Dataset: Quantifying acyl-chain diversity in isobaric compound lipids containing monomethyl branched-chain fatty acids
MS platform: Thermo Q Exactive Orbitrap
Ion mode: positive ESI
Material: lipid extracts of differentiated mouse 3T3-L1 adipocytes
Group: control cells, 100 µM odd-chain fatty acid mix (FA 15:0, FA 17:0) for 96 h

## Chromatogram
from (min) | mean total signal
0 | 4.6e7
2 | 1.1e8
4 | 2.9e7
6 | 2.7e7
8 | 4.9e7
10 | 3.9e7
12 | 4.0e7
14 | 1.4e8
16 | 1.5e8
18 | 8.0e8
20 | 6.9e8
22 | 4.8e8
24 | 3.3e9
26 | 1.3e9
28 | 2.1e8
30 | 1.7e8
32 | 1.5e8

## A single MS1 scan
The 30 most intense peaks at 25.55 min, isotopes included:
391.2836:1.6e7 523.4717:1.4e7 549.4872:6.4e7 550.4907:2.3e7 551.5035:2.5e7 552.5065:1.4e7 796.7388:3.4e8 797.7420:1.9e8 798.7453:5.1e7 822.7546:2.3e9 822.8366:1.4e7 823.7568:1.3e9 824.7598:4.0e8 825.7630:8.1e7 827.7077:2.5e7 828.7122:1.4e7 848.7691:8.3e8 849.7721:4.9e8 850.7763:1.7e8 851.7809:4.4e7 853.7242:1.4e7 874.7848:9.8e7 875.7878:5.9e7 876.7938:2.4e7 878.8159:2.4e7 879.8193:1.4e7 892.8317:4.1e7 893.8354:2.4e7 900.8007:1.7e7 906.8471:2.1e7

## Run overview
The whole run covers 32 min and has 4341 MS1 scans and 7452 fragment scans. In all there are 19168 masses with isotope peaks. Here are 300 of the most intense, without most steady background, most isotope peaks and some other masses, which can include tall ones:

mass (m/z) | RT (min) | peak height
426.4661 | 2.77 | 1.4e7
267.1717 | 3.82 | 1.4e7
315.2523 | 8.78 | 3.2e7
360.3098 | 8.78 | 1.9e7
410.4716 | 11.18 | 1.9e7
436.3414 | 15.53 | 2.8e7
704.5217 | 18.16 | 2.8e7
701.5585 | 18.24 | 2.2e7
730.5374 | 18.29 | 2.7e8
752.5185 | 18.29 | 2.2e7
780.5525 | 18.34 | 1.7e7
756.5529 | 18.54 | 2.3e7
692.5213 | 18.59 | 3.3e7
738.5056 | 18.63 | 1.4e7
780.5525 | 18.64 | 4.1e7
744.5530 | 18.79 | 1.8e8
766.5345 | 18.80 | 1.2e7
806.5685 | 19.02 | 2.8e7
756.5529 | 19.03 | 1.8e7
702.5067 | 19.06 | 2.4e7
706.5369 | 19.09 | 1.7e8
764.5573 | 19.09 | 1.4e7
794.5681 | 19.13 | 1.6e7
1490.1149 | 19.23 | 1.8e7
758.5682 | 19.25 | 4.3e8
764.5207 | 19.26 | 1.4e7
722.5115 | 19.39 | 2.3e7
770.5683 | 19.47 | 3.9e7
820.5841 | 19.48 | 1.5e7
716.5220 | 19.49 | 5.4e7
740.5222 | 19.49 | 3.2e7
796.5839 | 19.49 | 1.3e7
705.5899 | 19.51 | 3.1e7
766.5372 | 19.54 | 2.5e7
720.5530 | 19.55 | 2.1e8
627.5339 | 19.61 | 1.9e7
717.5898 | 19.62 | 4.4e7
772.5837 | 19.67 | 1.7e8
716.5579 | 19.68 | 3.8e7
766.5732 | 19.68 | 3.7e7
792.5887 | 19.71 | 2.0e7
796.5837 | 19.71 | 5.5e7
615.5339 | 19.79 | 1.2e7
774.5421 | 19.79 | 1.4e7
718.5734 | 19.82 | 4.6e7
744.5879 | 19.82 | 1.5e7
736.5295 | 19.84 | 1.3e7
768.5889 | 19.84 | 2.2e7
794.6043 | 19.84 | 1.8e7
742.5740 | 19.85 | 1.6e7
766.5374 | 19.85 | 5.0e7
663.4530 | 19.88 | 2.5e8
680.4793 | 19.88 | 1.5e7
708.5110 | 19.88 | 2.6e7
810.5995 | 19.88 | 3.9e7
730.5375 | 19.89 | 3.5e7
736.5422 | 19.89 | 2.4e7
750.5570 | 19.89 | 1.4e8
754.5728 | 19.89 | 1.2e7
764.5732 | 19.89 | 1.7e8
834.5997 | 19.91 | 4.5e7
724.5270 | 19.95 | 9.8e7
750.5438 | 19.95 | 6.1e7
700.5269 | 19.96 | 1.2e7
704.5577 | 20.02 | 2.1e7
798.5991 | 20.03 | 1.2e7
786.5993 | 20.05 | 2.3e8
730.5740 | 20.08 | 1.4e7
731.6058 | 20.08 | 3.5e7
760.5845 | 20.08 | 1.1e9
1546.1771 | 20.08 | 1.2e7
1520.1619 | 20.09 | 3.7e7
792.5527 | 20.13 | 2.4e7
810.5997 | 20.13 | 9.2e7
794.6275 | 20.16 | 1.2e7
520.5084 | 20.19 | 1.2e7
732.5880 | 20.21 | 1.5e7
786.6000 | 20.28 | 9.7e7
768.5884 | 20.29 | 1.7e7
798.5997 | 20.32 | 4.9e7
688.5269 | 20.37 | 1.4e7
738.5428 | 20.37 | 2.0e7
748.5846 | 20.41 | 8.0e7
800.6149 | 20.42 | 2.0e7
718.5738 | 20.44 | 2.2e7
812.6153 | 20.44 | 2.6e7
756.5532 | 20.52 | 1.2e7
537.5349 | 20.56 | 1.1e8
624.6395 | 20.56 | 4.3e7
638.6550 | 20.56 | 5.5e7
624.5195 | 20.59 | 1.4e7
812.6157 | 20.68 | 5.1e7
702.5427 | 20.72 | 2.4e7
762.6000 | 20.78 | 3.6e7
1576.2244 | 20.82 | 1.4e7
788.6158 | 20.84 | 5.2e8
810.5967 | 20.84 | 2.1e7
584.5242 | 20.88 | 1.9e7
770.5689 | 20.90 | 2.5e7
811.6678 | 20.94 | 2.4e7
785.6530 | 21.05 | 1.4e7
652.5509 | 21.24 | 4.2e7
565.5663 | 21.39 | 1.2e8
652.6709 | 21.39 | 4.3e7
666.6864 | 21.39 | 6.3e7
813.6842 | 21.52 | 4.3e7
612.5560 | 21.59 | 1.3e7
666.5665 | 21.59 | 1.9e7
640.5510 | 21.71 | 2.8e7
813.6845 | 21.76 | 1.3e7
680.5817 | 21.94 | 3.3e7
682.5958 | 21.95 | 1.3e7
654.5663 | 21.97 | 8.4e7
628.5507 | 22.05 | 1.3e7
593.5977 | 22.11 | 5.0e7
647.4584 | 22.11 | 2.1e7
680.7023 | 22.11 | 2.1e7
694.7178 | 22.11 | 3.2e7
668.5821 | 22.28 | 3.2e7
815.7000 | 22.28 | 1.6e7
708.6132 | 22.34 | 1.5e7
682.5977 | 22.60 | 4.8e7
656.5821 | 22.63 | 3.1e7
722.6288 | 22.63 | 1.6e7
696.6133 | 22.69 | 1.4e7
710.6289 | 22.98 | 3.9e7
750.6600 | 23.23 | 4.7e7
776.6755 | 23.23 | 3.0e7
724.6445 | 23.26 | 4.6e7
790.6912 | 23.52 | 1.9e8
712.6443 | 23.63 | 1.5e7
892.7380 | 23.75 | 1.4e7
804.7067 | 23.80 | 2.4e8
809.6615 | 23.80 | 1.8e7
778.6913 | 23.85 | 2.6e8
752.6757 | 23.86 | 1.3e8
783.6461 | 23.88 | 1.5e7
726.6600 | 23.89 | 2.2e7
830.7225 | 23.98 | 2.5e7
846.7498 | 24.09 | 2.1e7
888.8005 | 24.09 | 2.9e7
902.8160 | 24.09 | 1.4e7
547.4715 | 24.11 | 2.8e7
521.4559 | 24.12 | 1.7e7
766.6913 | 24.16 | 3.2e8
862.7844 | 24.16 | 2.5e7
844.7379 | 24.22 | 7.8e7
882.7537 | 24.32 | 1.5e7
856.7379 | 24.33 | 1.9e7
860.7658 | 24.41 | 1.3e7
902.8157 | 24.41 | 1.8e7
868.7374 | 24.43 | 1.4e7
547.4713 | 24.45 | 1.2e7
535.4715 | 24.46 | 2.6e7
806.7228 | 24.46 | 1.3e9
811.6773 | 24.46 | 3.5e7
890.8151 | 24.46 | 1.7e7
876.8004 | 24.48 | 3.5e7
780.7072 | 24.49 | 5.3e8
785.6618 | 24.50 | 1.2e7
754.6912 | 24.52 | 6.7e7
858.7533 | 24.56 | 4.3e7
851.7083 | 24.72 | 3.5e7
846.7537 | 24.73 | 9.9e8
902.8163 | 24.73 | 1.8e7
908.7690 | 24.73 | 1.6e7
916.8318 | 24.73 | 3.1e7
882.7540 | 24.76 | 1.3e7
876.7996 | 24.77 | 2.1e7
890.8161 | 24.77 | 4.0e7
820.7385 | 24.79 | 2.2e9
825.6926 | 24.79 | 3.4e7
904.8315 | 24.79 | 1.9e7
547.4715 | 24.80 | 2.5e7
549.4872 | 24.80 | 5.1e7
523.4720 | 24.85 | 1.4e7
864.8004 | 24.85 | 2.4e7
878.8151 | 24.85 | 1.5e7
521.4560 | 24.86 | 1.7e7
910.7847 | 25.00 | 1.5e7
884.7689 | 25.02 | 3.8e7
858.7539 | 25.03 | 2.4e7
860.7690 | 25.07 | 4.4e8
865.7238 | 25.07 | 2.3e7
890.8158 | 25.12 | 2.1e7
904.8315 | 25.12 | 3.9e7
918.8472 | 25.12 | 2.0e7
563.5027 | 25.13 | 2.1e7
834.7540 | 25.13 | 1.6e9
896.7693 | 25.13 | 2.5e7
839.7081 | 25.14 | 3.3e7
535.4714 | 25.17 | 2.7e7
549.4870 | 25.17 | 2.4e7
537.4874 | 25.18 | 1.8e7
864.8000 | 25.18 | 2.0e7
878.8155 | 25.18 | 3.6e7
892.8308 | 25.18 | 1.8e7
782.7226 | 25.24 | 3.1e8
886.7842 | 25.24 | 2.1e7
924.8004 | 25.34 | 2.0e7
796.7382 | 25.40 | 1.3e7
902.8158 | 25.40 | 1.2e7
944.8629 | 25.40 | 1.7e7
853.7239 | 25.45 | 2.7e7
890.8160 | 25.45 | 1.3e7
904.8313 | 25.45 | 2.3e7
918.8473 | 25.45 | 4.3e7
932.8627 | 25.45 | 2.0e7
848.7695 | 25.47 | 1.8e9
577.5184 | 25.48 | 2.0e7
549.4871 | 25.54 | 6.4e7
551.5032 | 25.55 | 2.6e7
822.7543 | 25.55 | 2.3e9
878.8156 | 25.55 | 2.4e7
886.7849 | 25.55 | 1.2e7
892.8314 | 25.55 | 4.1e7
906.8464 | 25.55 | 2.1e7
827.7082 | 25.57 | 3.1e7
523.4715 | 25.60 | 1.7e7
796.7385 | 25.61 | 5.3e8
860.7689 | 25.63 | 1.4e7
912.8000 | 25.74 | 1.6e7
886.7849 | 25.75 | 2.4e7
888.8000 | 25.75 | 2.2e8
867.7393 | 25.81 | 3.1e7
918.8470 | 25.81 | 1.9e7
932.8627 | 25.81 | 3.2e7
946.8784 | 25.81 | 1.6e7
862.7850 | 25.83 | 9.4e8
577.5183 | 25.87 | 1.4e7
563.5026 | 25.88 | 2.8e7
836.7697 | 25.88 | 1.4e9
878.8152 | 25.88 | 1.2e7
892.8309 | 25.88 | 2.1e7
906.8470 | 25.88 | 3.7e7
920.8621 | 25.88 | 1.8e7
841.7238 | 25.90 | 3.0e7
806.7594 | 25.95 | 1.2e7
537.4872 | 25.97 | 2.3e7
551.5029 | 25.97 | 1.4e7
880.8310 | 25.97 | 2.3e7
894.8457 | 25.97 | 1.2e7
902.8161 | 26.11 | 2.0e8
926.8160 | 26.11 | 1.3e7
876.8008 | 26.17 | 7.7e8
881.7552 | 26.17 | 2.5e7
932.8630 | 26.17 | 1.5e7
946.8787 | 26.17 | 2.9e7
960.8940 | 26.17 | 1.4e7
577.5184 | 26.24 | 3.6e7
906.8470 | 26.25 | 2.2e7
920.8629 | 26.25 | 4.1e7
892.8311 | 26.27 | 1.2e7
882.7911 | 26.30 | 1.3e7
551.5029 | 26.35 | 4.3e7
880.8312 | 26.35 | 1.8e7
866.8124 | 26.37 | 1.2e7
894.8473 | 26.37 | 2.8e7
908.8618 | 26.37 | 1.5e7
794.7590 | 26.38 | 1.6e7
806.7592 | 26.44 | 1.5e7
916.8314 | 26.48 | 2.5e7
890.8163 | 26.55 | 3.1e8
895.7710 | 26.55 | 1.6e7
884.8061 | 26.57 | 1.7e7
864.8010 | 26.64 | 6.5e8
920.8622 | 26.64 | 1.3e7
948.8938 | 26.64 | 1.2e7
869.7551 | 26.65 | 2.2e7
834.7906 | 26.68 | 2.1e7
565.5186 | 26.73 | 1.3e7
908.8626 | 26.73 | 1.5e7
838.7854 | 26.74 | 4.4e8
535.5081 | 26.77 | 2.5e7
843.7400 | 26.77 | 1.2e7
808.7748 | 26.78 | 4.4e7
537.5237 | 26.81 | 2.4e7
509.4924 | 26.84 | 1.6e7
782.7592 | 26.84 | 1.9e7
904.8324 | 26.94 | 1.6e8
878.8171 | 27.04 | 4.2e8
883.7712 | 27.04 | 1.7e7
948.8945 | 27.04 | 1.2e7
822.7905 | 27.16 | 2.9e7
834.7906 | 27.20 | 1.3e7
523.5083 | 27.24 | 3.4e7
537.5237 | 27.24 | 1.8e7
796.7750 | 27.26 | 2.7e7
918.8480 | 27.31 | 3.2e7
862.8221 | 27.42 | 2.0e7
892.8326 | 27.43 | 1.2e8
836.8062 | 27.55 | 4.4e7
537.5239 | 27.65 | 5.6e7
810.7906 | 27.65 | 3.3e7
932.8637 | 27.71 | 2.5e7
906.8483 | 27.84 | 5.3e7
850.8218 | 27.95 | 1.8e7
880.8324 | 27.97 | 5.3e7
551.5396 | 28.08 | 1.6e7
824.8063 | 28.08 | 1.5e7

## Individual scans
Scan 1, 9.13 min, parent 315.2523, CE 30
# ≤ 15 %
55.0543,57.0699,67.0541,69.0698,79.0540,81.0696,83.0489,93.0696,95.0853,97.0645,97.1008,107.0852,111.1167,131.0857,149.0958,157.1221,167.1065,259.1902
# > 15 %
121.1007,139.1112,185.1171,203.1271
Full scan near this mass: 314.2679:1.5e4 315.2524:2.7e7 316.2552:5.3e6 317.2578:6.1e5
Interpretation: Neutral formula C18H34O4 ([M+H]+); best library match Dibutyl sebacate, SMILES CCCCOC(=O)CCCCCCCCC(=O)OCCCC. Class: Lipids and lipid-like molecules > Fatty Acyls.
Peak formulas, by exact mass: m/z 259.1902 C14H27O4+ (piece *OC(=O)CCCCCCCCC(=O)OCCCC) | m/z 203.1271 C10H19O4+ | m/z 185.1171 C10H17O3+ | m/z 167.1065 C10H15O2+ | m/z 157.1221 C9H17O2+ (piece *CCCCC(=O)OCCCC) | m/z 149.0958 C10H13O+ | m/z 139.1112 C9H15O+ | m/z 131.0857 C10H11+ | m/z 121.1007 C9H13+ | m/z 111.1167 C8H15+ | m/z 107.0852 C8H11+ | m/z 97.1008 C7H13+ | m/z 97.0645 C6H9O+ | m/z 95.0853 C7H11+ | m/z 93.0696 C7H9+ | m/z 83.0489 C5H7O+ | m/z 81.0696 C6H9+ | m/z 79.0540 C6H7+ | m/z 69.0698 C5H9+ | m/z 67.0541 C5H7+ | m/z 57.0699 C4H9+ (piece *CCCC) | m/z 55.0543 C4H7+

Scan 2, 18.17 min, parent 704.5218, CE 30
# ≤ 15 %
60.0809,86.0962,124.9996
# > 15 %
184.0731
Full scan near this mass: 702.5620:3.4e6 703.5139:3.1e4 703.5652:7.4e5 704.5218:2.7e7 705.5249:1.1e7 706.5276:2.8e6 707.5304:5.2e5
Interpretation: Lipid PC 30:1 (C38H74NO8P, [M+H]+); chains and positions are not fixed. (p = 0.99).
Peak formulas, by exact mass: m/z 184.0731 C5H15NO4P+ | m/z 86.0962 C5H12N+

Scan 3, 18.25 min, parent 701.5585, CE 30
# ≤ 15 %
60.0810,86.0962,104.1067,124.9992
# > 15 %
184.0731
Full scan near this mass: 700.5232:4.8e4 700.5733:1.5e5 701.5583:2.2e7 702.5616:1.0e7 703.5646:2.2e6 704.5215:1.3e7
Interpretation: [M+H]+ of SM 34:2;O2, C39H77N2O6P (rule-based lipid annotation).
Peak formulas, by exact mass: m/z 184.0731 C5H15NO4P+ | m/z 86.0962 C5H12N+

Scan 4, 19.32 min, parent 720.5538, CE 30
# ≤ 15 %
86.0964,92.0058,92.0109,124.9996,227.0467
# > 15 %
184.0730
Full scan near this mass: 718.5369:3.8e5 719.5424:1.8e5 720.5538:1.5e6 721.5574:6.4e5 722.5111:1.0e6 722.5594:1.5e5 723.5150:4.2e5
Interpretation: phosphatidylcholine; PC 31:0; C39H78NO8P; [M+H]+.
Peak formulas, by exact mass: m/z 184.0730 C5H15NO4P+ | m/z 86.0964 C5H12N+

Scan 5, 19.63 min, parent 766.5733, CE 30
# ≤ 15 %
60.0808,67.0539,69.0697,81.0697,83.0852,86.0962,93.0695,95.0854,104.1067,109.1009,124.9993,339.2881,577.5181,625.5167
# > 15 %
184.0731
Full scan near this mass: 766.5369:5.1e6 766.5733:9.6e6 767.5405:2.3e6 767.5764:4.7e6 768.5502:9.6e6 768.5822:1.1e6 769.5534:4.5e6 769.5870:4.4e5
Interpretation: Lipid: PC O-36:5 (C44H80NO7P, [M+H]+).
Peak formulas, by exact mass: m/z 184.0731 C5H15NO4P+ | m/z 86.0962 C5H12N+

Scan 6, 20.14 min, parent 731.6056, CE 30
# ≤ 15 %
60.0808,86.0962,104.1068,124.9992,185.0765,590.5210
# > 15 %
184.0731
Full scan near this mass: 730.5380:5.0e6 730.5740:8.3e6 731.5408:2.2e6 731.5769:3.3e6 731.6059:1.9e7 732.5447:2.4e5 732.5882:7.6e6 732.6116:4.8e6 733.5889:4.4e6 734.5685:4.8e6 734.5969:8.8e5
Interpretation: Fragments are those of a sphingomyelin. Mass fits SM 36:1;O2, C41H83N2O6P, as [M+H]+.
Peak formulas, by exact mass: m/z 184.0731 C5H15NO4P+ | m/z 86.0962 C5H12N+

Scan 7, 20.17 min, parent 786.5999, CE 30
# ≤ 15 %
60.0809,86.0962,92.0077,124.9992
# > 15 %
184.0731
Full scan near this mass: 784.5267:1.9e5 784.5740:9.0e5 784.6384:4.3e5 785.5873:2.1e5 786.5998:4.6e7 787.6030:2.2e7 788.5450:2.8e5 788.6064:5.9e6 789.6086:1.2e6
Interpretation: [M+H]+ of PC 36:2, C44H84NO8P (rule-based lipid annotation).
Peak formulas, by exact mass: m/z 184.0731 C5H15NO4P+ | m/z 86.0962 C5H12N+

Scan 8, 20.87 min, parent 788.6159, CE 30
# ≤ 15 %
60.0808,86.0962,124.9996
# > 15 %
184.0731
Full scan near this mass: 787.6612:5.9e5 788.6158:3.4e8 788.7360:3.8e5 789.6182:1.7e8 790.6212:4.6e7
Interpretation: Lipid PC 36:1 (C44H86NO8P, [M+H]+); chains and positions are not fixed. (p = 0.96).
Peak formulas, by exact mass: m/z 184.0731 C5H15NO4P+ | m/z 86.0962 C5H12N+

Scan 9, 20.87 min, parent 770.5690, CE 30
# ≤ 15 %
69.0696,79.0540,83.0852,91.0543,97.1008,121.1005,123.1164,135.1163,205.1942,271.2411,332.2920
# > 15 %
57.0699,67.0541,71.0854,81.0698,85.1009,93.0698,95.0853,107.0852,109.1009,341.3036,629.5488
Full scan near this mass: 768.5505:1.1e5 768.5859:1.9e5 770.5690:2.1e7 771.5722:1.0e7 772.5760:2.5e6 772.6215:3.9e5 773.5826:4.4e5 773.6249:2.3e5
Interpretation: Level 3: PE 38:3 | C43H80NO8P | [M+H]+. Only the total of carbons and double bonds is known.
Peak formulas, by exact mass: m/z 629.5488 C41H73O4+ | m/z 341.3036 C21H41O3+ | m/z 271.2411 C20H31+ | m/z 205.1942 C15H25+ | m/z 135.1163 C10H15+ | m/z 123.1164 C9H15+ | m/z 121.1005 C9H13+ | m/z 109.1009 C8H13+ | m/z 107.0852 C8H11+ | m/z 97.1008 C7H13+ | m/z 95.0853 C7H11+ | m/z 93.0698 C7H9+ | m/z 91.0543 C7H7+ | m/z 85.1009 C6H13+ | m/z 83.0852 C6H11+ | m/z 81.0698 C6H9+ | m/z 79.0540 C6H7+ | m/z 71.0854 C5H11+ | m/z 69.0696 C5H9+ | m/z 67.0541 C5H7+ | m/z 57.0699 C4H9+

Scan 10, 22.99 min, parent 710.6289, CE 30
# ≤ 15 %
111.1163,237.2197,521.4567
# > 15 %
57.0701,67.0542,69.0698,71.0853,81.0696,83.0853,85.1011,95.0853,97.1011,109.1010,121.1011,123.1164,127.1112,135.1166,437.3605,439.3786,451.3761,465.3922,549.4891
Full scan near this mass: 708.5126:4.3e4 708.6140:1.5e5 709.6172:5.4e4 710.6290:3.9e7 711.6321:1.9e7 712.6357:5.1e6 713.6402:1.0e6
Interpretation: Lipid: TG 40:1 (C43H80O6, [M+NH4]+).
Peak formulas, by exact mass: m/z 521.4567 C33H61O4+ | m/z 465.3922 C29H53O4+ | m/z 451.3761 C28H51O4+ | m/z 439.3786 C27H51O4+ | m/z 437.3605 C27H49O4+ | m/z 135.1166 C10H15+ | m/z 127.1112 C8H15O+ | m/z 123.1164 C9H15+ | m/z 121.1011 C9H13+ | m/z 111.1163 C8H15+ | m/z 109.1010 C8H13+ | m/z 97.1011 C7H13+ | m/z 95.0853 C7H11+ | m/z 85.1011 C6H13+ | m/z 83.0853 C6H11+ | m/z 81.0696 C6H9+ | m/z 71.0853 C5H11+ | m/z 69.0698 C5H9+ | m/z 67.0542 C5H7+ | m/z 57.0701 C4H9+

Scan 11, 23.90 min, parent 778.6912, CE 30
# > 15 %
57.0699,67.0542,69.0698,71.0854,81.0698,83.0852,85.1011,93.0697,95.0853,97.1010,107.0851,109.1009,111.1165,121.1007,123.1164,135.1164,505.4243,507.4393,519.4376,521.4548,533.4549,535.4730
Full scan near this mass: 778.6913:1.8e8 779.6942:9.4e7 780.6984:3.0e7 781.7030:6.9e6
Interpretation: triacylglycerol; TG 45:2; C48H88O6; [M+NH4]+. Only the total of carbons and double bonds is known.
Peak formulas, by exact mass: m/z 533.4549 C34H61O4+ | m/z 521.4548 C33H61O4+ | m/z 507.4393 C32H59O4+ | m/z 505.4243 C32H57O4+ | m/z 135.1164 C10H15+ | m/z 123.1164 C9H15+ | m/z 121.1007 C9H13+ | m/z 111.1165 C8H15+ | m/z 109.1009 C8H13+ | m/z 107.0851 C8H11+ | m/z 97.1010 C7H13+ | m/z 95.0853 C7H11+ | m/z 93.0697 C7H9+ | m/z 85.1011 C6H13+ | m/z 83.0852 C6H11+ | m/z 81.0698 C6H9+ | m/z 71.0854 C5H11+ | m/z 69.0698 C5H9+ | m/z 67.0542 C5H7+ | m/z 57.0699 C4H9+

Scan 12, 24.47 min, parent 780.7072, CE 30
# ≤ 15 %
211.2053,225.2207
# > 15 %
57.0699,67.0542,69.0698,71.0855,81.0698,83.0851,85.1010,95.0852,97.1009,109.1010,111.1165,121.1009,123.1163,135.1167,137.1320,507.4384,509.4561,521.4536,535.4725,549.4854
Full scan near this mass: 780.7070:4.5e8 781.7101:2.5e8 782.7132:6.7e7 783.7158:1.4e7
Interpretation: triacylglycerol; TG 45:1; C48H90O6; [M+NH4]+.
Peak formulas, by exact mass: m/z 549.4854 C35H65O4+ | m/z 535.4725 C34H63O4+ | m/z 521.4536 C33H61O4+ | m/z 509.4561 C32H61O4+ | m/z 507.4384 C32H59O4+ | m/z 225.2207 C15H29O+ | m/z 211.2053 C14H27O+ | m/z 137.1320 C10H17+ | m/z 135.1167 C10H15+ | m/z 123.1163 C9H15+ | m/z 121.1009 C9H13+ | m/z 111.1165 C8H15+ | m/z 109.1010 C8H13+ | m/z 97.1009 C7H13+ | m/z 95.0852 C7H11+ | m/z 85.1010 C6H13+ | m/z 83.0851 C6H11+ | m/z 81.0698 C6H9+ | m/z 71.0855 C5H11+ | m/z 69.0698 C5H9+ | m/z 67.0542 C5H7+ | m/z 57.0699 C4H9+

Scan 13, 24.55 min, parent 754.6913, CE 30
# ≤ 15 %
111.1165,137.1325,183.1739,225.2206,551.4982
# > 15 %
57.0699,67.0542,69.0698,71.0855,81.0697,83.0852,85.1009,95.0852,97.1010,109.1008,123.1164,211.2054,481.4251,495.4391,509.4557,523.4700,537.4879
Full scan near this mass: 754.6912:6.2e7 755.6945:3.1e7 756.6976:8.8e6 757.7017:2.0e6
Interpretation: triacylglycerol; TG 43:0; C46H88O6; [M+NH4]+.
Peak formulas, by exact mass: m/z 537.4879 C34H65O4+ | m/z 523.4700 C33H63O4+ | m/z 509.4557 C32H61O4+ | m/z 495.4391 C31H59O4+ | m/z 481.4251 C30H57O4+ | m/z 225.2206 C15H29O+ | m/z 211.2054 C14H27O+ | m/z 183.1739 C12H23O+ | m/z 137.1325 C10H17+ | m/z 123.1164 C9H15+ | m/z 111.1165 C8H15+ | m/z 109.1008 C8H13+ | m/z 97.1010 C7H13+ | m/z 95.0852 C7H11+ | m/z 85.1009 C6H13+ | m/z 83.0852 C6H11+ | m/z 81.0697 C6H9+ | m/z 71.0855 C5H11+ | m/z 69.0698 C5H9+ | m/z 67.0542 C5H7+ | m/z 57.0699 C4H9+

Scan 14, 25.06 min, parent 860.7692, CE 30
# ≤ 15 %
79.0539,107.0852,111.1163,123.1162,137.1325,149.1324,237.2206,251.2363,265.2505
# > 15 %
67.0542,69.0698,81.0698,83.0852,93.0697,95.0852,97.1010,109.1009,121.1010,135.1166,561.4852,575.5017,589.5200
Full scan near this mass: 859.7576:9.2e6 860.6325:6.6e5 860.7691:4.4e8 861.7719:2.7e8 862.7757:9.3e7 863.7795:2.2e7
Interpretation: Lipid: TG 51:3 (C54H98O6, [M+NH4]+). Sum composition; the individual chains are not resolved.
Peak formulas, by exact mass: m/z 575.5017 C37H67O4+ | m/z 561.4852 C36H65O4+ | m/z 251.2363 C17H31O+ | m/z 237.2206 C16H29O+ | m/z 149.1324 C11H17+ | m/z 137.1325 C10H17+ | m/z 135.1166 C10H15+ | m/z 123.1162 C9H15+ | m/z 121.1010 C9H13+ | m/z 111.1163 C8H15+ | m/z 109.1009 C8H13+ | m/z 107.0852 C8H11+ | m/z 97.1010 C7H13+ | m/z 95.0852 C7H11+ | m/z 93.0697 C7H9+ | m/z 83.0852 C6H11+ | m/z 81.0698 C6H9+ | m/z 79.0539 C6H7+ | m/z 69.0698 C5H9+ | m/z 67.0542 C5H7+

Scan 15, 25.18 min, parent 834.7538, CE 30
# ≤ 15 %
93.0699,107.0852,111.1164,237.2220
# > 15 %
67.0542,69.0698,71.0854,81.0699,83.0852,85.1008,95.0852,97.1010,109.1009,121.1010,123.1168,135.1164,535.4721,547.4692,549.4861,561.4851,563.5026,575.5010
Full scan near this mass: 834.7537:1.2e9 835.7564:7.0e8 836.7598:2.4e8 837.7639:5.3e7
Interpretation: [M+NH4]+ of TG 49:2, C52H96O6 (rule-based lipid annotation).
Peak formulas, by exact mass: m/z 575.5010 C37H67O4+ | m/z 563.5026 C36H67O4+ | m/z 561.4851 C36H65O4+ | m/z 549.4861 C35H65O4+ | m/z 547.4692 C35H63O4+ | m/z 535.4721 C34H63O4+ | m/z 135.1164 C10H15+ | m/z 123.1168 C9H15+ | m/z 121.1010 C9H13+ | m/z 111.1164 C8H15+ | m/z 109.1009 C8H13+ | m/z 107.0852 C8H11+ | m/z 97.1010 C7H13+ | m/z 95.0852 C7H11+ | m/z 93.0699 C7H9+ | m/z 85.1008 C6H13+ | m/z 83.0852 C6H11+ | m/z 81.0699 C6H9+ | m/z 71.0854 C5H11+ | m/z 69.0698 C5H9+ | m/z 67.0542 C5H7+

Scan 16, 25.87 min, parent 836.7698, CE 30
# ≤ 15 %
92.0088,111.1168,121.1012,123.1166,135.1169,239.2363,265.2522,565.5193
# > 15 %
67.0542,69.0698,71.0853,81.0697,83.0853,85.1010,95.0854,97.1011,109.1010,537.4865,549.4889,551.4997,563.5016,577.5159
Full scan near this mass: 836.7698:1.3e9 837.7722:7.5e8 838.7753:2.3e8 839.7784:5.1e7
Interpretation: Level 3: TG 49:1 | C52H98O6 | [M+NH4]+. Sum composition; the individual chains are not resolved.
Peak formulas, by exact mass: m/z 577.5159 C37H69O4+ | m/z 565.5193 C36H69O4+ | m/z 563.5016 C36H67O4+ | m/z 537.4865 C34H65O4+ | m/z 265.2522 C18H33O+ | m/z 239.2363 C16H31O+ | m/z 135.1169 C10H15+ | m/z 123.1166 C9H15+ | m/z 121.1012 C9H13+ | m/z 111.1168 C8H15+ | m/z 109.1010 C8H13+ | m/z 97.1011 C7H13+ | m/z 95.0854 C7H11+ | m/z 85.1010 C6H13+ | m/z 83.0853 C6H11+ | m/z 81.0697 C6H9+ | m/z 71.0853 C5H11+ | m/z 69.0698 C5H9+ | m/z 67.0542 C5H7+

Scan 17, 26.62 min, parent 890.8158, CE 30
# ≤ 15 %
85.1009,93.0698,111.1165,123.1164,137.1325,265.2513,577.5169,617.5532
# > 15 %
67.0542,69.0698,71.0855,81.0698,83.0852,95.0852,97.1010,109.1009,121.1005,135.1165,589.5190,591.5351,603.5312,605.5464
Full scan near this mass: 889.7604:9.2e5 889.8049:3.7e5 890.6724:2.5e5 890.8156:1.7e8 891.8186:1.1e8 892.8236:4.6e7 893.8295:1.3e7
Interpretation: triacylglycerol; TG 53:2; C56H104O6; [M+NH4]+.
Peak formulas, by exact mass: m/z 603.5312 C39H71O4+ | m/z 591.5351 C38H71O4+ | m/z 589.5190 C38H69O4+ | m/z 577.5169 C37H69O4+ | m/z 265.2513 C18H33O+ | m/z 137.1325 C10H17+ | m/z 135.1165 C10H15+ | m/z 123.1164 C9H15+ | m/z 121.1005 C9H13+ | m/z 111.1165 C8H15+ | m/z 109.1009 C8H13+ | m/z 97.1010 C7H13+ | m/z 95.0852 C7H11+ | m/z 93.0698 C7H9+ | m/z 85.1009 C6H13+ | m/z 83.0852 C6H11+ | m/z 81.0698 C6H9+ | m/z 71.0855 C5H11+ | m/z 69.0698 C5H9+ | m/z 67.0542 C5H7+

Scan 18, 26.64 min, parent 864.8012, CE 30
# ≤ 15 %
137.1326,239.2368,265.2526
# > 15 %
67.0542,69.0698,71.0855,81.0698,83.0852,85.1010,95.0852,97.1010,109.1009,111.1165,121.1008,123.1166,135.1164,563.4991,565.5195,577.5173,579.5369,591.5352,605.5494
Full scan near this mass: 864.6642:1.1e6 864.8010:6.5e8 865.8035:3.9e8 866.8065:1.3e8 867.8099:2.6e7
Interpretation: [M+NH4]+ of TG 51:1, C54H102O6 (rule-based lipid annotation). Sum composition; the individual chains are not resolved.
Peak formulas, by exact mass: m/z 605.5494 C39H73O4+ | m/z 591.5352 C38H71O4+ | m/z 577.5173 C37H69O4+ | m/z 565.5195 C36H69O4+ | m/z 265.2526 C18H33O+ | m/z 239.2368 C16H31O+ | m/z 137.1326 C10H17+ | m/z 135.1164 C10H15+ | m/z 123.1166 C9H15+ | m/z 121.1008 C9H13+ | m/z 111.1165 C8H15+ | m/z 109.1009 C8H13+ | m/z 97.1010 C7H13+ | m/z 95.0852 C7H11+ | m/z 85.1010 C6H13+ | m/z 83.0852 C6H11+ | m/z 81.0698 C6H9+ | m/z 71.0855 C5H11+ | m/z 69.0698 C5H9+ | m/z 67.0542 C5H7+

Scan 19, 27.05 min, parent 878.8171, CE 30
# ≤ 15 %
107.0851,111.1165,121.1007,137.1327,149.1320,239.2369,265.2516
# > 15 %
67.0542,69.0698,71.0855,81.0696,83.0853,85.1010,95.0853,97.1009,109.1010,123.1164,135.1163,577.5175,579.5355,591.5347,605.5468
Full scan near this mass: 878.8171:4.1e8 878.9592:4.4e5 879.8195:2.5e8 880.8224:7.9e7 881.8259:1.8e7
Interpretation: triacylglycerol; TG 52:1; C55H104O6; [M+NH4]+. Sum composition; the individual chains are not resolved.
Peak formulas, by exact mass: m/z 605.5468 C39H73O4+ | m/z 591.5347 C38H71O4+ | m/z 577.5175 C37H69O4+ | m/z 265.2516 C18H33O+ | m/z 239.2369 C16H31O+ | m/z 149.1320 C11H17+ | m/z 137.1327 C10H17+ | m/z 135.1163 C10H15+ | m/z 123.1164 C9H15+ | m/z 121.1007 C9H13+ | m/z 111.1165 C8H15+ | m/z 109.1010 C8H13+ | m/z 107.0851 C8H11+ | m/z 97.1009 C7H13+ | m/z 95.0853 C7H11+ | m/z 85.1010 C6H13+ | m/z 83.0853 C6H11+ | m/z 81.0696 C6H9+ | m/z 71.0855 C5H11+ | m/z 69.0698 C5H9+ | m/z 67.0542 C5H7+

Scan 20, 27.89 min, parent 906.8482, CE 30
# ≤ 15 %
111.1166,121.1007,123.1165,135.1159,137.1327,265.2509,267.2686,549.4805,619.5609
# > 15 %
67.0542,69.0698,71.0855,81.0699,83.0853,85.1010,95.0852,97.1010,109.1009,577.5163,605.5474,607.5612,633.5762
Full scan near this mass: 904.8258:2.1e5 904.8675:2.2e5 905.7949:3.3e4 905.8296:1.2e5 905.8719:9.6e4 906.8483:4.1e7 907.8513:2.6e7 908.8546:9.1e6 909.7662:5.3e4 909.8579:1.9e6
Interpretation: Lipid: TG 54:1 (C57H108O6, [M+NH4]+).
Peak formulas, by exact mass: m/z 605.5474 C39H73O4+ | m/z 577.5163 C37H69O4+ | m/z 137.1327 C10H17+ | m/z 135.1159 C10H15+ | m/z 123.1165 C9H15+ | m/z 121.1007 C9H13+ | m/z 111.1166 C8H15+ | m/z 109.1009 C8H13+ | m/z 97.1010 C7H13+ | m/z 95.0852 C7H11+ | m/z 85.1010 C6H13+ | m/z 83.0853 C6H11+ | m/z 81.0699 C6H9+ | m/z 71.0855 C5H11+ | m/z 69.0698 C5H9+ | m/z 67.0542 C5H7+

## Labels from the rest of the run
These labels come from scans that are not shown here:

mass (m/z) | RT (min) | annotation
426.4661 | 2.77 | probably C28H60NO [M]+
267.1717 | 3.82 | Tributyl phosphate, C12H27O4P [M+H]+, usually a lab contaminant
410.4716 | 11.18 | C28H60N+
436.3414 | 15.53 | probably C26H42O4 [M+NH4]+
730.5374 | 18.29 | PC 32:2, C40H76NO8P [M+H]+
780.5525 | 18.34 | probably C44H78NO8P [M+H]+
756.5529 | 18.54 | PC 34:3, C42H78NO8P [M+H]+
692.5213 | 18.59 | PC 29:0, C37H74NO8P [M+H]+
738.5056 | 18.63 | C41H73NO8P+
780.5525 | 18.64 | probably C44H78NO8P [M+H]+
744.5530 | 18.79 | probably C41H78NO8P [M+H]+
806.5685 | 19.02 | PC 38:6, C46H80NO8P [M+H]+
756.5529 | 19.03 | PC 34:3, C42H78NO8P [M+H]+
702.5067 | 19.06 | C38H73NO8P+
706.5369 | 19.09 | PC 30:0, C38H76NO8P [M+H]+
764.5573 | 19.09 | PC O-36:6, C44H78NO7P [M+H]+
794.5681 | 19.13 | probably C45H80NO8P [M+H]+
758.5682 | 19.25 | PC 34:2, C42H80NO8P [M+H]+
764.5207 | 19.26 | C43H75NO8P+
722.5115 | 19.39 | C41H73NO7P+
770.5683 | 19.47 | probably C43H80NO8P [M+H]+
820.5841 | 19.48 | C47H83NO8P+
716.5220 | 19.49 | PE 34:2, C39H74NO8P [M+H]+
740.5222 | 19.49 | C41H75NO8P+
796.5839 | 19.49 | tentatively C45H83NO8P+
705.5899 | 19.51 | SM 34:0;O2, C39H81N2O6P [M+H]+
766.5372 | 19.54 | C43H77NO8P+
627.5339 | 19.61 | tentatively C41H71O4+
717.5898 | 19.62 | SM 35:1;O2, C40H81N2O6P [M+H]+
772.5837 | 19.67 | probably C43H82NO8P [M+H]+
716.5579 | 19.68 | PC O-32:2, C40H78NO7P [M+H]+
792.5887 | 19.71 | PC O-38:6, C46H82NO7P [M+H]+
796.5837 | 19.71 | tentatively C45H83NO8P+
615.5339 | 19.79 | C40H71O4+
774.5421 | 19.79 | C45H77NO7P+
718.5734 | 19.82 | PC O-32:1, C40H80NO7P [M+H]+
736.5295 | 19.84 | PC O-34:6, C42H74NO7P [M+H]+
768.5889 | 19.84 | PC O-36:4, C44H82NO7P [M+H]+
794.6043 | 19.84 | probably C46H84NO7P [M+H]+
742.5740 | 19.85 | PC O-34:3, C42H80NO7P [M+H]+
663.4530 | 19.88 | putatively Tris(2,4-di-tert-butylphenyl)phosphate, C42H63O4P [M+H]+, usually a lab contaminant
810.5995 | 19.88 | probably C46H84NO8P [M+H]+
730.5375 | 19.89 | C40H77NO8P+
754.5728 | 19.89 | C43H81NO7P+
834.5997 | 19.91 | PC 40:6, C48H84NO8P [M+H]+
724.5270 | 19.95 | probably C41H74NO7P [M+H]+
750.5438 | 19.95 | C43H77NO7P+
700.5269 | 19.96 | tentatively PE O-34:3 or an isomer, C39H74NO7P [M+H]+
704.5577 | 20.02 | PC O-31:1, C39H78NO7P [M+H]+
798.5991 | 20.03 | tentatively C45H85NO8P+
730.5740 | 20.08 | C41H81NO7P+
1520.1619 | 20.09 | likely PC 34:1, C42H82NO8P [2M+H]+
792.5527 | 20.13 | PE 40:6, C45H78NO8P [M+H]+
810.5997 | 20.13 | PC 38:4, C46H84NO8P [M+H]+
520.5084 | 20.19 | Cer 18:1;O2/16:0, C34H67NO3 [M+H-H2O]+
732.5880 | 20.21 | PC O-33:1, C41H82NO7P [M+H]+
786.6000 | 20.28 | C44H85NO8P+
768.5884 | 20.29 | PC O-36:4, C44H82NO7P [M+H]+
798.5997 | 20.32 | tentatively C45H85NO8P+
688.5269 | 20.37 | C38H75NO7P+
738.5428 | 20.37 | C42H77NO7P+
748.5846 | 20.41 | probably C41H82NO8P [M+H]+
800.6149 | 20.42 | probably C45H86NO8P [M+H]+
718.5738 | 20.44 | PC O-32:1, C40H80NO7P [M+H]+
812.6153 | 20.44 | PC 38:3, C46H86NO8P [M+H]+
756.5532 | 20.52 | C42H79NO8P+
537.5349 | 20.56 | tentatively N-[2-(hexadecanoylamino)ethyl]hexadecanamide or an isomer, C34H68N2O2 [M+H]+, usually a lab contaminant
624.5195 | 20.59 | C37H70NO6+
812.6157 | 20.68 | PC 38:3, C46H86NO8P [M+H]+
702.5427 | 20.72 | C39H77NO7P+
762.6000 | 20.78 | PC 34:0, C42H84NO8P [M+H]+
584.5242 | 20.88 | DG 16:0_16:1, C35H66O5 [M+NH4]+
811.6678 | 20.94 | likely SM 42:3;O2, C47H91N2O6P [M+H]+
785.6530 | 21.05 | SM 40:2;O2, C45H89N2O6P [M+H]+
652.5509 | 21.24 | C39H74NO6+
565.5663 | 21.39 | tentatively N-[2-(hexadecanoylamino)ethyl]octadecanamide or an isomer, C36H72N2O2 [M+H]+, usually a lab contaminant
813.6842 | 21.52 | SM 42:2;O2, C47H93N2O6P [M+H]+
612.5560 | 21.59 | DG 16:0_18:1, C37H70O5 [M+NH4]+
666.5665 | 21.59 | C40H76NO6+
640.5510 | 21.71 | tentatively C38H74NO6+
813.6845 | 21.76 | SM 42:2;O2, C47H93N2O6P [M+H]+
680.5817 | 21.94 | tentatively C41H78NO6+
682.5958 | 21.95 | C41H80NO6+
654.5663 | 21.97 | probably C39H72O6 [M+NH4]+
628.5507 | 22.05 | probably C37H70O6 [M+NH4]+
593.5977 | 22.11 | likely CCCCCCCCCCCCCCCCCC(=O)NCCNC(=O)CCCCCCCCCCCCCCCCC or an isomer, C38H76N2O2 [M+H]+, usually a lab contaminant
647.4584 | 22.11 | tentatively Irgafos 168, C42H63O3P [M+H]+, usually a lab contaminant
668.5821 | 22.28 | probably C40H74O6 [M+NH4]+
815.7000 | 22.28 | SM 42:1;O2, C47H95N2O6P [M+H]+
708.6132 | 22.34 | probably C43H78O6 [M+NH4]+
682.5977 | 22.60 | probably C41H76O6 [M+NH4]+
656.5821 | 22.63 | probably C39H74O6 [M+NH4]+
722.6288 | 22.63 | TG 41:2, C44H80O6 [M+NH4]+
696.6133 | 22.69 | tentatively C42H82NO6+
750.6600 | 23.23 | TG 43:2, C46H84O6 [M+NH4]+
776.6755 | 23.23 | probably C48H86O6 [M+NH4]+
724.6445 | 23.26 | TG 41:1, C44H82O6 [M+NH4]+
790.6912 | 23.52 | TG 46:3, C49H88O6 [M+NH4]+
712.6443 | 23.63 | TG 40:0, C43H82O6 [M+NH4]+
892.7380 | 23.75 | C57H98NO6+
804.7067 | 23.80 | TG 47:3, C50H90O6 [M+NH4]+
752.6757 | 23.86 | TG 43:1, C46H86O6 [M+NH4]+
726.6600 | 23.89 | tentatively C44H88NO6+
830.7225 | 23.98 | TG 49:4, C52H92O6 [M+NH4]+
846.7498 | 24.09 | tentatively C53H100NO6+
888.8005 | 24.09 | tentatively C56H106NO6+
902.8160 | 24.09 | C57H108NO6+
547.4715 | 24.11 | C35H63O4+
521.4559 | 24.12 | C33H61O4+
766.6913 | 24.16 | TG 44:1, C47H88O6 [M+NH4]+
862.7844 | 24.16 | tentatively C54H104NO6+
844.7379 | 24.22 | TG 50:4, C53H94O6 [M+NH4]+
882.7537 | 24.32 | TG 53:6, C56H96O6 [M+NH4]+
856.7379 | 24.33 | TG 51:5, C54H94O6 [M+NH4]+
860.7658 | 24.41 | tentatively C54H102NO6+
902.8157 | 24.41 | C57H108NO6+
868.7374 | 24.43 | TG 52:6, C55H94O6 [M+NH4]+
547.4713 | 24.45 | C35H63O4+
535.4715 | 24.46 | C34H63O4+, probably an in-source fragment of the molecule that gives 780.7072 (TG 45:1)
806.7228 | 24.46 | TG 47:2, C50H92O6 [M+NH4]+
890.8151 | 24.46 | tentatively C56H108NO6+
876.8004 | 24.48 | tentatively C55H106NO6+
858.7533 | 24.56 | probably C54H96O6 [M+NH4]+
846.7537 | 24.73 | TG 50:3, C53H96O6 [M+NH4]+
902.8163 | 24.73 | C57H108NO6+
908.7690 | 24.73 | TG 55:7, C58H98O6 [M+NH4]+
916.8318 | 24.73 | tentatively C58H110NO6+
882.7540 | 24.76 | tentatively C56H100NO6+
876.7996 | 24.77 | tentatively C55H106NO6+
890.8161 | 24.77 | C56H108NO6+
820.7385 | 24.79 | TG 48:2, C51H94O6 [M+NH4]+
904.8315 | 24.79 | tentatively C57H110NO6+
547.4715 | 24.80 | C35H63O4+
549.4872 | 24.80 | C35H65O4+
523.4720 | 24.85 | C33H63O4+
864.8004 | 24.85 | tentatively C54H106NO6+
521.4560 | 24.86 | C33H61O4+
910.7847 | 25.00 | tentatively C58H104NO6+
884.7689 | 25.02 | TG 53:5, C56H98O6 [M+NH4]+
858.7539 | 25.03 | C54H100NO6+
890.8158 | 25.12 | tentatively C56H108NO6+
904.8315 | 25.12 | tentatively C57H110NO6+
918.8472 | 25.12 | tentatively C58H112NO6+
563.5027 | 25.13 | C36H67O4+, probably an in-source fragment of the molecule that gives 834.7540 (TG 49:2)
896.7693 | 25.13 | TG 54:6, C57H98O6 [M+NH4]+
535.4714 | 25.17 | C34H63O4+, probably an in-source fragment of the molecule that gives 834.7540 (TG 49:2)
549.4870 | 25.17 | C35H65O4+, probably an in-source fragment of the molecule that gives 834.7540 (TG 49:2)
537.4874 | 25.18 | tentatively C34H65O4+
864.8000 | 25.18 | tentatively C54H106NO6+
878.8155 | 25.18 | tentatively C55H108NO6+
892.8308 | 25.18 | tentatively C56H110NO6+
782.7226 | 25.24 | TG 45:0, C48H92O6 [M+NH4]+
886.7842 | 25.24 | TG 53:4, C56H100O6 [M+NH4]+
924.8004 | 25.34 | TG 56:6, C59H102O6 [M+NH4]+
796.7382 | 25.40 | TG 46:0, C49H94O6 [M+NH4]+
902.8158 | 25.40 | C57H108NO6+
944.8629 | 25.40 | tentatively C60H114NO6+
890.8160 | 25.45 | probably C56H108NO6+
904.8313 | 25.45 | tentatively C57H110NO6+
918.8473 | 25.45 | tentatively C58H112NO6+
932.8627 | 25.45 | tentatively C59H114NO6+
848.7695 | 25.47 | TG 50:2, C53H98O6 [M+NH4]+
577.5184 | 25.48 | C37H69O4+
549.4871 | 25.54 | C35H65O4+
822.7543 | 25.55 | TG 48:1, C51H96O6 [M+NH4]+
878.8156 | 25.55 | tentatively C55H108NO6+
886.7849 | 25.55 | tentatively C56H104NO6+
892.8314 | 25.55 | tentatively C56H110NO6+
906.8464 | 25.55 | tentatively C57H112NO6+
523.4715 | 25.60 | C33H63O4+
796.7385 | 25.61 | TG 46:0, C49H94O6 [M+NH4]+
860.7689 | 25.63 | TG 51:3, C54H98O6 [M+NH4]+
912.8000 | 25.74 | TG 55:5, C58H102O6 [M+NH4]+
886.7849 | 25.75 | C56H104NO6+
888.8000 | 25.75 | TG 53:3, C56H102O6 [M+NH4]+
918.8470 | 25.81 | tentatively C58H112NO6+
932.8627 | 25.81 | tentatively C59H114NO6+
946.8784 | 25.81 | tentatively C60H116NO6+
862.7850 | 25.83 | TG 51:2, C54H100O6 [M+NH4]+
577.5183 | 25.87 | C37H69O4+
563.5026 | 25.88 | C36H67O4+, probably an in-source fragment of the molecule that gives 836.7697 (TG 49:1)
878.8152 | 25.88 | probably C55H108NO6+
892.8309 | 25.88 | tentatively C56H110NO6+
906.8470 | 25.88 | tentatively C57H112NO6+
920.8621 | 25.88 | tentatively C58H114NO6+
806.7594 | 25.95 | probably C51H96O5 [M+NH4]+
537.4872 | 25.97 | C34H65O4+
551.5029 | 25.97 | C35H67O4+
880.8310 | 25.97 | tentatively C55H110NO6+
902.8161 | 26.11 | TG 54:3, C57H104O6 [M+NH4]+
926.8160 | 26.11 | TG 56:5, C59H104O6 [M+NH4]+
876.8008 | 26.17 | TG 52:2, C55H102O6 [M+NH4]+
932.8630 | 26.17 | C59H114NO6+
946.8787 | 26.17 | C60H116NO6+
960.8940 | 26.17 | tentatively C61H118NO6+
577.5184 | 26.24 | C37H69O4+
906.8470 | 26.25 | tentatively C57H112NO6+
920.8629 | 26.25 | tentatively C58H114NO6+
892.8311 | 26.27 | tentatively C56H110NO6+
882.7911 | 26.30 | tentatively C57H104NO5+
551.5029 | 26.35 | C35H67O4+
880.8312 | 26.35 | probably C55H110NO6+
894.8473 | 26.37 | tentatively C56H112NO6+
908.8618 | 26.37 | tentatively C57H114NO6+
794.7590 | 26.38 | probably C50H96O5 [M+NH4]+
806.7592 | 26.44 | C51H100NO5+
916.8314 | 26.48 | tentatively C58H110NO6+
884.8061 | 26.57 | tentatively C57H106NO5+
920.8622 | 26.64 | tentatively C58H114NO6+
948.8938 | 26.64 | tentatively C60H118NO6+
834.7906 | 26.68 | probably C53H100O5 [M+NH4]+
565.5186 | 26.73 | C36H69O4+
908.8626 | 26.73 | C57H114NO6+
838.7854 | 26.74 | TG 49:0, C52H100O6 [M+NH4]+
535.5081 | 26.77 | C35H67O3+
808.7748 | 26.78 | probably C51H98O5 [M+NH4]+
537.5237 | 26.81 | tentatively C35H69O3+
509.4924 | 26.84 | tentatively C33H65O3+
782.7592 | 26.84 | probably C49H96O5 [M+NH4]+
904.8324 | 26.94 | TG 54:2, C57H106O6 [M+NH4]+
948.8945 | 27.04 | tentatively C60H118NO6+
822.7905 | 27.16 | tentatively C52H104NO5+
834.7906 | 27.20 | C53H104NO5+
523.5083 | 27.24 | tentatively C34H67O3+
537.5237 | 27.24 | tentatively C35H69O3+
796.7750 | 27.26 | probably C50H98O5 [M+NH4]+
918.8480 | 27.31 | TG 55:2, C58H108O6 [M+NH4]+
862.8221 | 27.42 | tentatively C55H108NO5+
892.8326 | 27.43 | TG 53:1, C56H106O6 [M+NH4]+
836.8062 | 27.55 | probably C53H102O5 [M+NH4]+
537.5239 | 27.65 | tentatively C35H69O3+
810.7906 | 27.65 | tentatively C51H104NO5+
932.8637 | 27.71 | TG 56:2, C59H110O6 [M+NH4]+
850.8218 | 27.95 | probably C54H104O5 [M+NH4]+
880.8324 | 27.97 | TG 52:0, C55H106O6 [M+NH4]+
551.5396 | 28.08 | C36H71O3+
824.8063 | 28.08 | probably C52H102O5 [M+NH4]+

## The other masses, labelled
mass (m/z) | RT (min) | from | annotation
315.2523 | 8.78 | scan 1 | putatively Dibutyl sebacate, C18H34O4 [M+H]+, usually a lab contaminant
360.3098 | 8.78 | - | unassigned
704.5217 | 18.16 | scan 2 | PC 30:1, C38H74NO8P [M+H]+
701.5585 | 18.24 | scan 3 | SM 34:2;O2, C39H77N2O6P [M+H]+
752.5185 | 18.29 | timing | probably [M+Na]+ of the molecule that gives 730.5374 (PC 32:2)
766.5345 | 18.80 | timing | probably [M+Na]+ of the molecule that gives 744.5530 (C41H78NO8P)
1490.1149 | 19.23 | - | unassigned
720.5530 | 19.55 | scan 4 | PC 31:0, C39H78NO8P [M+H]+
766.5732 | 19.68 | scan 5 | PC O-36:5, C44H80NO7P [M+H]+
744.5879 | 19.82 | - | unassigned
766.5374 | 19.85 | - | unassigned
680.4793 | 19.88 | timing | probably [M+NH4]+ of the molecule that gives 663.4530 (putatively Tris(2,4-di-tert-butylphenyl)phosphate), usually a lab contaminant
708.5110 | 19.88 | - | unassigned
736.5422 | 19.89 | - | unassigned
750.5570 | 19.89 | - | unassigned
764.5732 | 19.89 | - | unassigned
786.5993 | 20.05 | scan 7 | PC 36:2, C44H84NO8P [M+H]+
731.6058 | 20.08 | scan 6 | SM 36:1;O2, C41H83N2O6P [M+H]+
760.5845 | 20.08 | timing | probably [M+H]+ of the molecule that gives 1520.1619 (likely PC 34:1)
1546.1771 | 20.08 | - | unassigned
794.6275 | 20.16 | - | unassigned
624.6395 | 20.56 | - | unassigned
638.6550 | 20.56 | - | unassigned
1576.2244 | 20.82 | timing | probably [2M+H]+ of the molecule that gives 788.6158 (PC 36:1)
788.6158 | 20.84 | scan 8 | PC 36:1, C44H86NO8P [M+H]+
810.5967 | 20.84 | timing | probably [M+Na]+ of the molecule that gives 788.6158 (PC 36:1)
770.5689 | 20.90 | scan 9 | PE 38:3, C43H80NO8P [M+H]+
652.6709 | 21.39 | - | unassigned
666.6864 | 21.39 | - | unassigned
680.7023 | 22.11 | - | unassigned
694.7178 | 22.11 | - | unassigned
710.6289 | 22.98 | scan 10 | TG 40:1, C43H80O6 [M+NH4]+
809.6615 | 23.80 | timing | probably [M+Na]+ of the molecule that gives 804.7067 (TG 47:3)
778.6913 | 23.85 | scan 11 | TG 45:2, C48H88O6 [M+NH4]+
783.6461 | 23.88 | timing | probably [M+Na]+ of the molecule that gives 778.6913 (TG 45:2)
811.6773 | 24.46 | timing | probably [M+Na]+ of the molecule that gives 806.7228 (TG 47:2)
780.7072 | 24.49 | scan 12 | TG 45:1, C48H90O6 [M+NH4]+
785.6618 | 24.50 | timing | probably [M+Na]+ of the molecule that gives 780.7072 (TG 45:1)
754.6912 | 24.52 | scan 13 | TG 43:0, C46H88O6 [M+NH4]+
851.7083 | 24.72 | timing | probably [M+Na]+ of the molecule that gives 846.7537 (TG 50:3)
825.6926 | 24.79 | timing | probably [M+Na]+ of the molecule that gives 820.7385 (TG 48:2)
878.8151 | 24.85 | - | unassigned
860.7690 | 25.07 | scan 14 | TG 51:3, C54H98O6 [M+NH4]+
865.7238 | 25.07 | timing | probably [M+Na]+ of the molecule that gives 860.7690 (TG 51:3)
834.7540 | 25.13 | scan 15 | TG 49:2, C52H96O6 [M+NH4]+
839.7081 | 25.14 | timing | probably [M+Na]+ of the molecule that gives 834.7540 (TG 49:2)
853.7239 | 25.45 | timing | probably [M+Na]+ of the molecule that gives 848.7695 (TG 50:2)
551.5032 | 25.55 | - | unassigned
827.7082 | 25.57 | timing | probably [M+Na]+ of the molecule that gives 822.7543 (TG 48:1)
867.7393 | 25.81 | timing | probably [M+Na]+ of the molecule that gives 862.7850 (TG 51:2)
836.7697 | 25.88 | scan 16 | TG 49:1, C52H98O6 [M+NH4]+
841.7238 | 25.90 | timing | probably [M+Na]+ of the molecule that gives 836.7697 (TG 49:1)
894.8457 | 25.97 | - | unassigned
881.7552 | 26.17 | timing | probably [M+Na]+ of the molecule that gives 876.8008 (TG 52:2)
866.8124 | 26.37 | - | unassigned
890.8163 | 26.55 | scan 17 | TG 53:2, C56H104O6 [M+NH4]+
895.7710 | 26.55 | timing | probably [M+Na]+ of the molecule that gives 890.8163 (TG 53:2)
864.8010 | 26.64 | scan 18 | TG 51:1, C54H102O6 [M+NH4]+
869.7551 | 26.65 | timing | probably [M+Na]+ of the molecule that gives 864.8010 (TG 51:1)
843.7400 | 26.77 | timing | probably [M+Na]+ of the molecule that gives 838.7854 (TG 49:0)
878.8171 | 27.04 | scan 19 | TG 52:1, C55H104O6 [M+NH4]+
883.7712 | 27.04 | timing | probably [M+Na]+ of the molecule that gives 878.8171 (TG 52:1)
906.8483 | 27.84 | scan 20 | TG 54:1, C57H108O6 [M+NH4]+

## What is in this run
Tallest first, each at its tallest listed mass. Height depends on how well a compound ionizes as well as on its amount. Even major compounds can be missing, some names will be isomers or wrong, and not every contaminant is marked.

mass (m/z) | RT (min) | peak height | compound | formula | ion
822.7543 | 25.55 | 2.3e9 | TG 48:1 | C51H96O6 | [M+NH4]+
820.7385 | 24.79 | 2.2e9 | TG 48:2 | C51H94O6 | [M+NH4]+
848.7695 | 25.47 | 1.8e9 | TG 50:2 | C53H98O6 | [M+NH4]+
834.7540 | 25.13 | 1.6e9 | TG 49:2 | C52H96O6 | [M+NH4]+
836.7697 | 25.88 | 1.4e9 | TG 49:1 | C52H98O6 | [M+NH4]+
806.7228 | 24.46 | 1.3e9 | TG 47:2 | C50H92O6 | [M+NH4]+
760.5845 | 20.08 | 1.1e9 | likely PC 34:1 | C42H82NO8P | probably [M+H]+
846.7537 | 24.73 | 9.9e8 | TG 50:3 | C53H96O6 | [M+NH4]+
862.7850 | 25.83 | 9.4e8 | TG 51:2 | C54H100O6 | [M+NH4]+
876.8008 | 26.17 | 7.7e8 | TG 52:2 | C55H102O6 | [M+NH4]+
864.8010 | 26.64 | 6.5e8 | TG 51:1 | C54H102O6 | [M+NH4]+
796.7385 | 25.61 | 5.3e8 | TG 46:0 | C49H94O6 | [M+NH4]+
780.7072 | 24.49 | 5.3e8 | TG 45:1 | C48H90O6 | [M+NH4]+
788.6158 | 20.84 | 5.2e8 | PC 36:1 | C44H86NO8P | [M+H]+
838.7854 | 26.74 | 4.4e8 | TG 49:0 | C52H100O6 | [M+NH4]+
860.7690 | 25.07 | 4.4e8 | TG 51:3 | C54H98O6 | [M+NH4]+
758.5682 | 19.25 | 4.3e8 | PC 34:2 | C42H80NO8P | [M+H]+
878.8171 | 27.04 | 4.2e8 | TG 52:1 | C55H104O6 | [M+NH4]+
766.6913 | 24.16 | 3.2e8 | TG 44:1 | C47H88O6 | [M+NH4]+
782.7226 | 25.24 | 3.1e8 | TG 45:0 | C48H92O6 | [M+NH4]+
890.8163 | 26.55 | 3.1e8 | TG 53:2 | C56H104O6 | [M+NH4]+
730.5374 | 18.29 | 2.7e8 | PC 32:2 | C40H76NO8P | [M+H]+
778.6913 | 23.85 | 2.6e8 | TG 45:2 | C48H88O6 | [M+NH4]+
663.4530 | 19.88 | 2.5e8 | putatively Tris(2,4-di-tert-butylphenyl)phosphate, usually a lab contaminant | C42H63O4P | [M+H]+
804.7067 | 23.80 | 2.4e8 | TG 47:3 | C50H90O6 | [M+NH4]+
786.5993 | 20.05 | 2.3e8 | PC 36:2 | C44H84NO8P | [M+H]+
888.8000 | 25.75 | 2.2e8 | TG 53:3 | C56H102O6 | [M+NH4]+
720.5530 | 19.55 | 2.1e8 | PC 31:0 | C39H78NO8P | [M+H]+
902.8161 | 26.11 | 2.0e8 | TG 54:3 | C57H104O6 | [M+NH4]+
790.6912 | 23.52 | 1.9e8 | TG 46:3 | C49H88O6 | [M+NH4]+
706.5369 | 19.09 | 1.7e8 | PC 30:0 | C38H76NO8P | [M+H]+
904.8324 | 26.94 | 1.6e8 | TG 54:2 | C57H106O6 | [M+NH4]+
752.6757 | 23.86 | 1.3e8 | TG 43:1 | C46H86O6 | [M+NH4]+
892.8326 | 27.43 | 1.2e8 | TG 53:1 | C56H106O6 | [M+NH4]+
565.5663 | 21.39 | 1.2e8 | tentatively N-[2-(hexadecanoylamino)ethyl]octadecanamide or an isomer, usually a lab contaminant | C36H72N2O2 | [M+H]+
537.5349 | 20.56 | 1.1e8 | tentatively N-[2-(hexadecanoylamino)ethyl]hexadecanamide or an isomer, usually a lab contaminant | C34H68N2O2 | [M+H]+
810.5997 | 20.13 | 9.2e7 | PC 38:4 | C46H84NO8P | [M+H]+
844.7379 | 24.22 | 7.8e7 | TG 50:4 | C53H94O6 | [M+NH4]+
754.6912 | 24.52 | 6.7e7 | TG 43:0 | C46H88O6 | [M+NH4]+
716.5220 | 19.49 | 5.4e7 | PE 34:2 | C39H74NO8P | [M+H]+
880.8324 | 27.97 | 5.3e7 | TG 52:0 | C55H106O6 | [M+NH4]+
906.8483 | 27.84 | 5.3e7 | TG 54:1 | C57H108O6 | [M+NH4]+
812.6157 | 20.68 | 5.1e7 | PC 38:3 | C46H86NO8P | [M+H]+
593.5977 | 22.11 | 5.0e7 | likely CCCCCCCCCCCCCCCCCC(=O)NCCNC(=O)CCCCCCCCCCCCCCCCC or an isomer, usually a lab contaminant | C38H76N2O2 | [M+H]+
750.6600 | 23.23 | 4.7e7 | TG 43:2 | C46H84O6 | [M+NH4]+
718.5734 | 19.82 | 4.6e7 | PC O-32:1 | C40H80NO7P | [M+H]+
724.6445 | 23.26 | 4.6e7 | TG 41:1 | C44H82O6 | [M+NH4]+
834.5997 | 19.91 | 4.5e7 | PC 40:6 | C48H84NO8P | [M+H]+
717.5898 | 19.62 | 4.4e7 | SM 35:1;O2 | C40H81N2O6P | [M+H]+
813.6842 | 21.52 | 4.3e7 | SM 42:2;O2 | C47H93N2O6P | [M+H]+
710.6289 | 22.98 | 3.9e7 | TG 40:1 | C43H80O6 | [M+NH4]+
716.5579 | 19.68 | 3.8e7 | PC O-32:2 | C40H78NO7P | [M+H]+
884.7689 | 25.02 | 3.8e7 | TG 53:5 | C56H98O6 | [M+NH4]+
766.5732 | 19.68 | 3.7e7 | PC O-36:5 | C44H80NO7P | [M+H]+
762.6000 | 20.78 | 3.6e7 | PC 34:0 | C42H84NO8P | [M+H]+
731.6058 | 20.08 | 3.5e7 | SM 36:1;O2 | C41H83N2O6P | [M+H]+
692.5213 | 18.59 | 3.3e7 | PC 29:0 | C37H74NO8P | [M+H]+
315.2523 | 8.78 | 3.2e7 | putatively Dibutyl sebacate, usually a lab contaminant | C18H34O4 | [M+H]+
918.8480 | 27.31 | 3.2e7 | TG 55:2 | C58H108O6 | [M+NH4]+
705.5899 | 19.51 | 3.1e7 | SM 34:0;O2 | C39H81N2O6P | [M+H]+
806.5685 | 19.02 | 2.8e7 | PC 38:6 | C46H80NO8P | [M+H]+
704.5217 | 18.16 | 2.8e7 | PC 30:1 | C38H74NO8P | [M+H]+
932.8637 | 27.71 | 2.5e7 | TG 56:2 | C59H110O6 | [M+NH4]+
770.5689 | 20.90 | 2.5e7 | PE 38:3 | C43H80NO8P | [M+H]+
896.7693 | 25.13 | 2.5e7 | TG 54:6 | C57H98O6 | [M+NH4]+
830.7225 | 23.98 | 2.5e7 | TG 49:4 | C52H92O6 | [M+NH4]+
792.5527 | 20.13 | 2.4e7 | PE 40:6 | C45H78NO8P | [M+H]+
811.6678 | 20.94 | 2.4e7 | likely SM 42:3;O2 | C47H91N2O6P | [M+H]+
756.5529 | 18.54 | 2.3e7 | PC 34:3 | C42H78NO8P | [M+H]+
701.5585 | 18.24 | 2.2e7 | SM 34:2;O2 | C39H77N2O6P | [M+H]+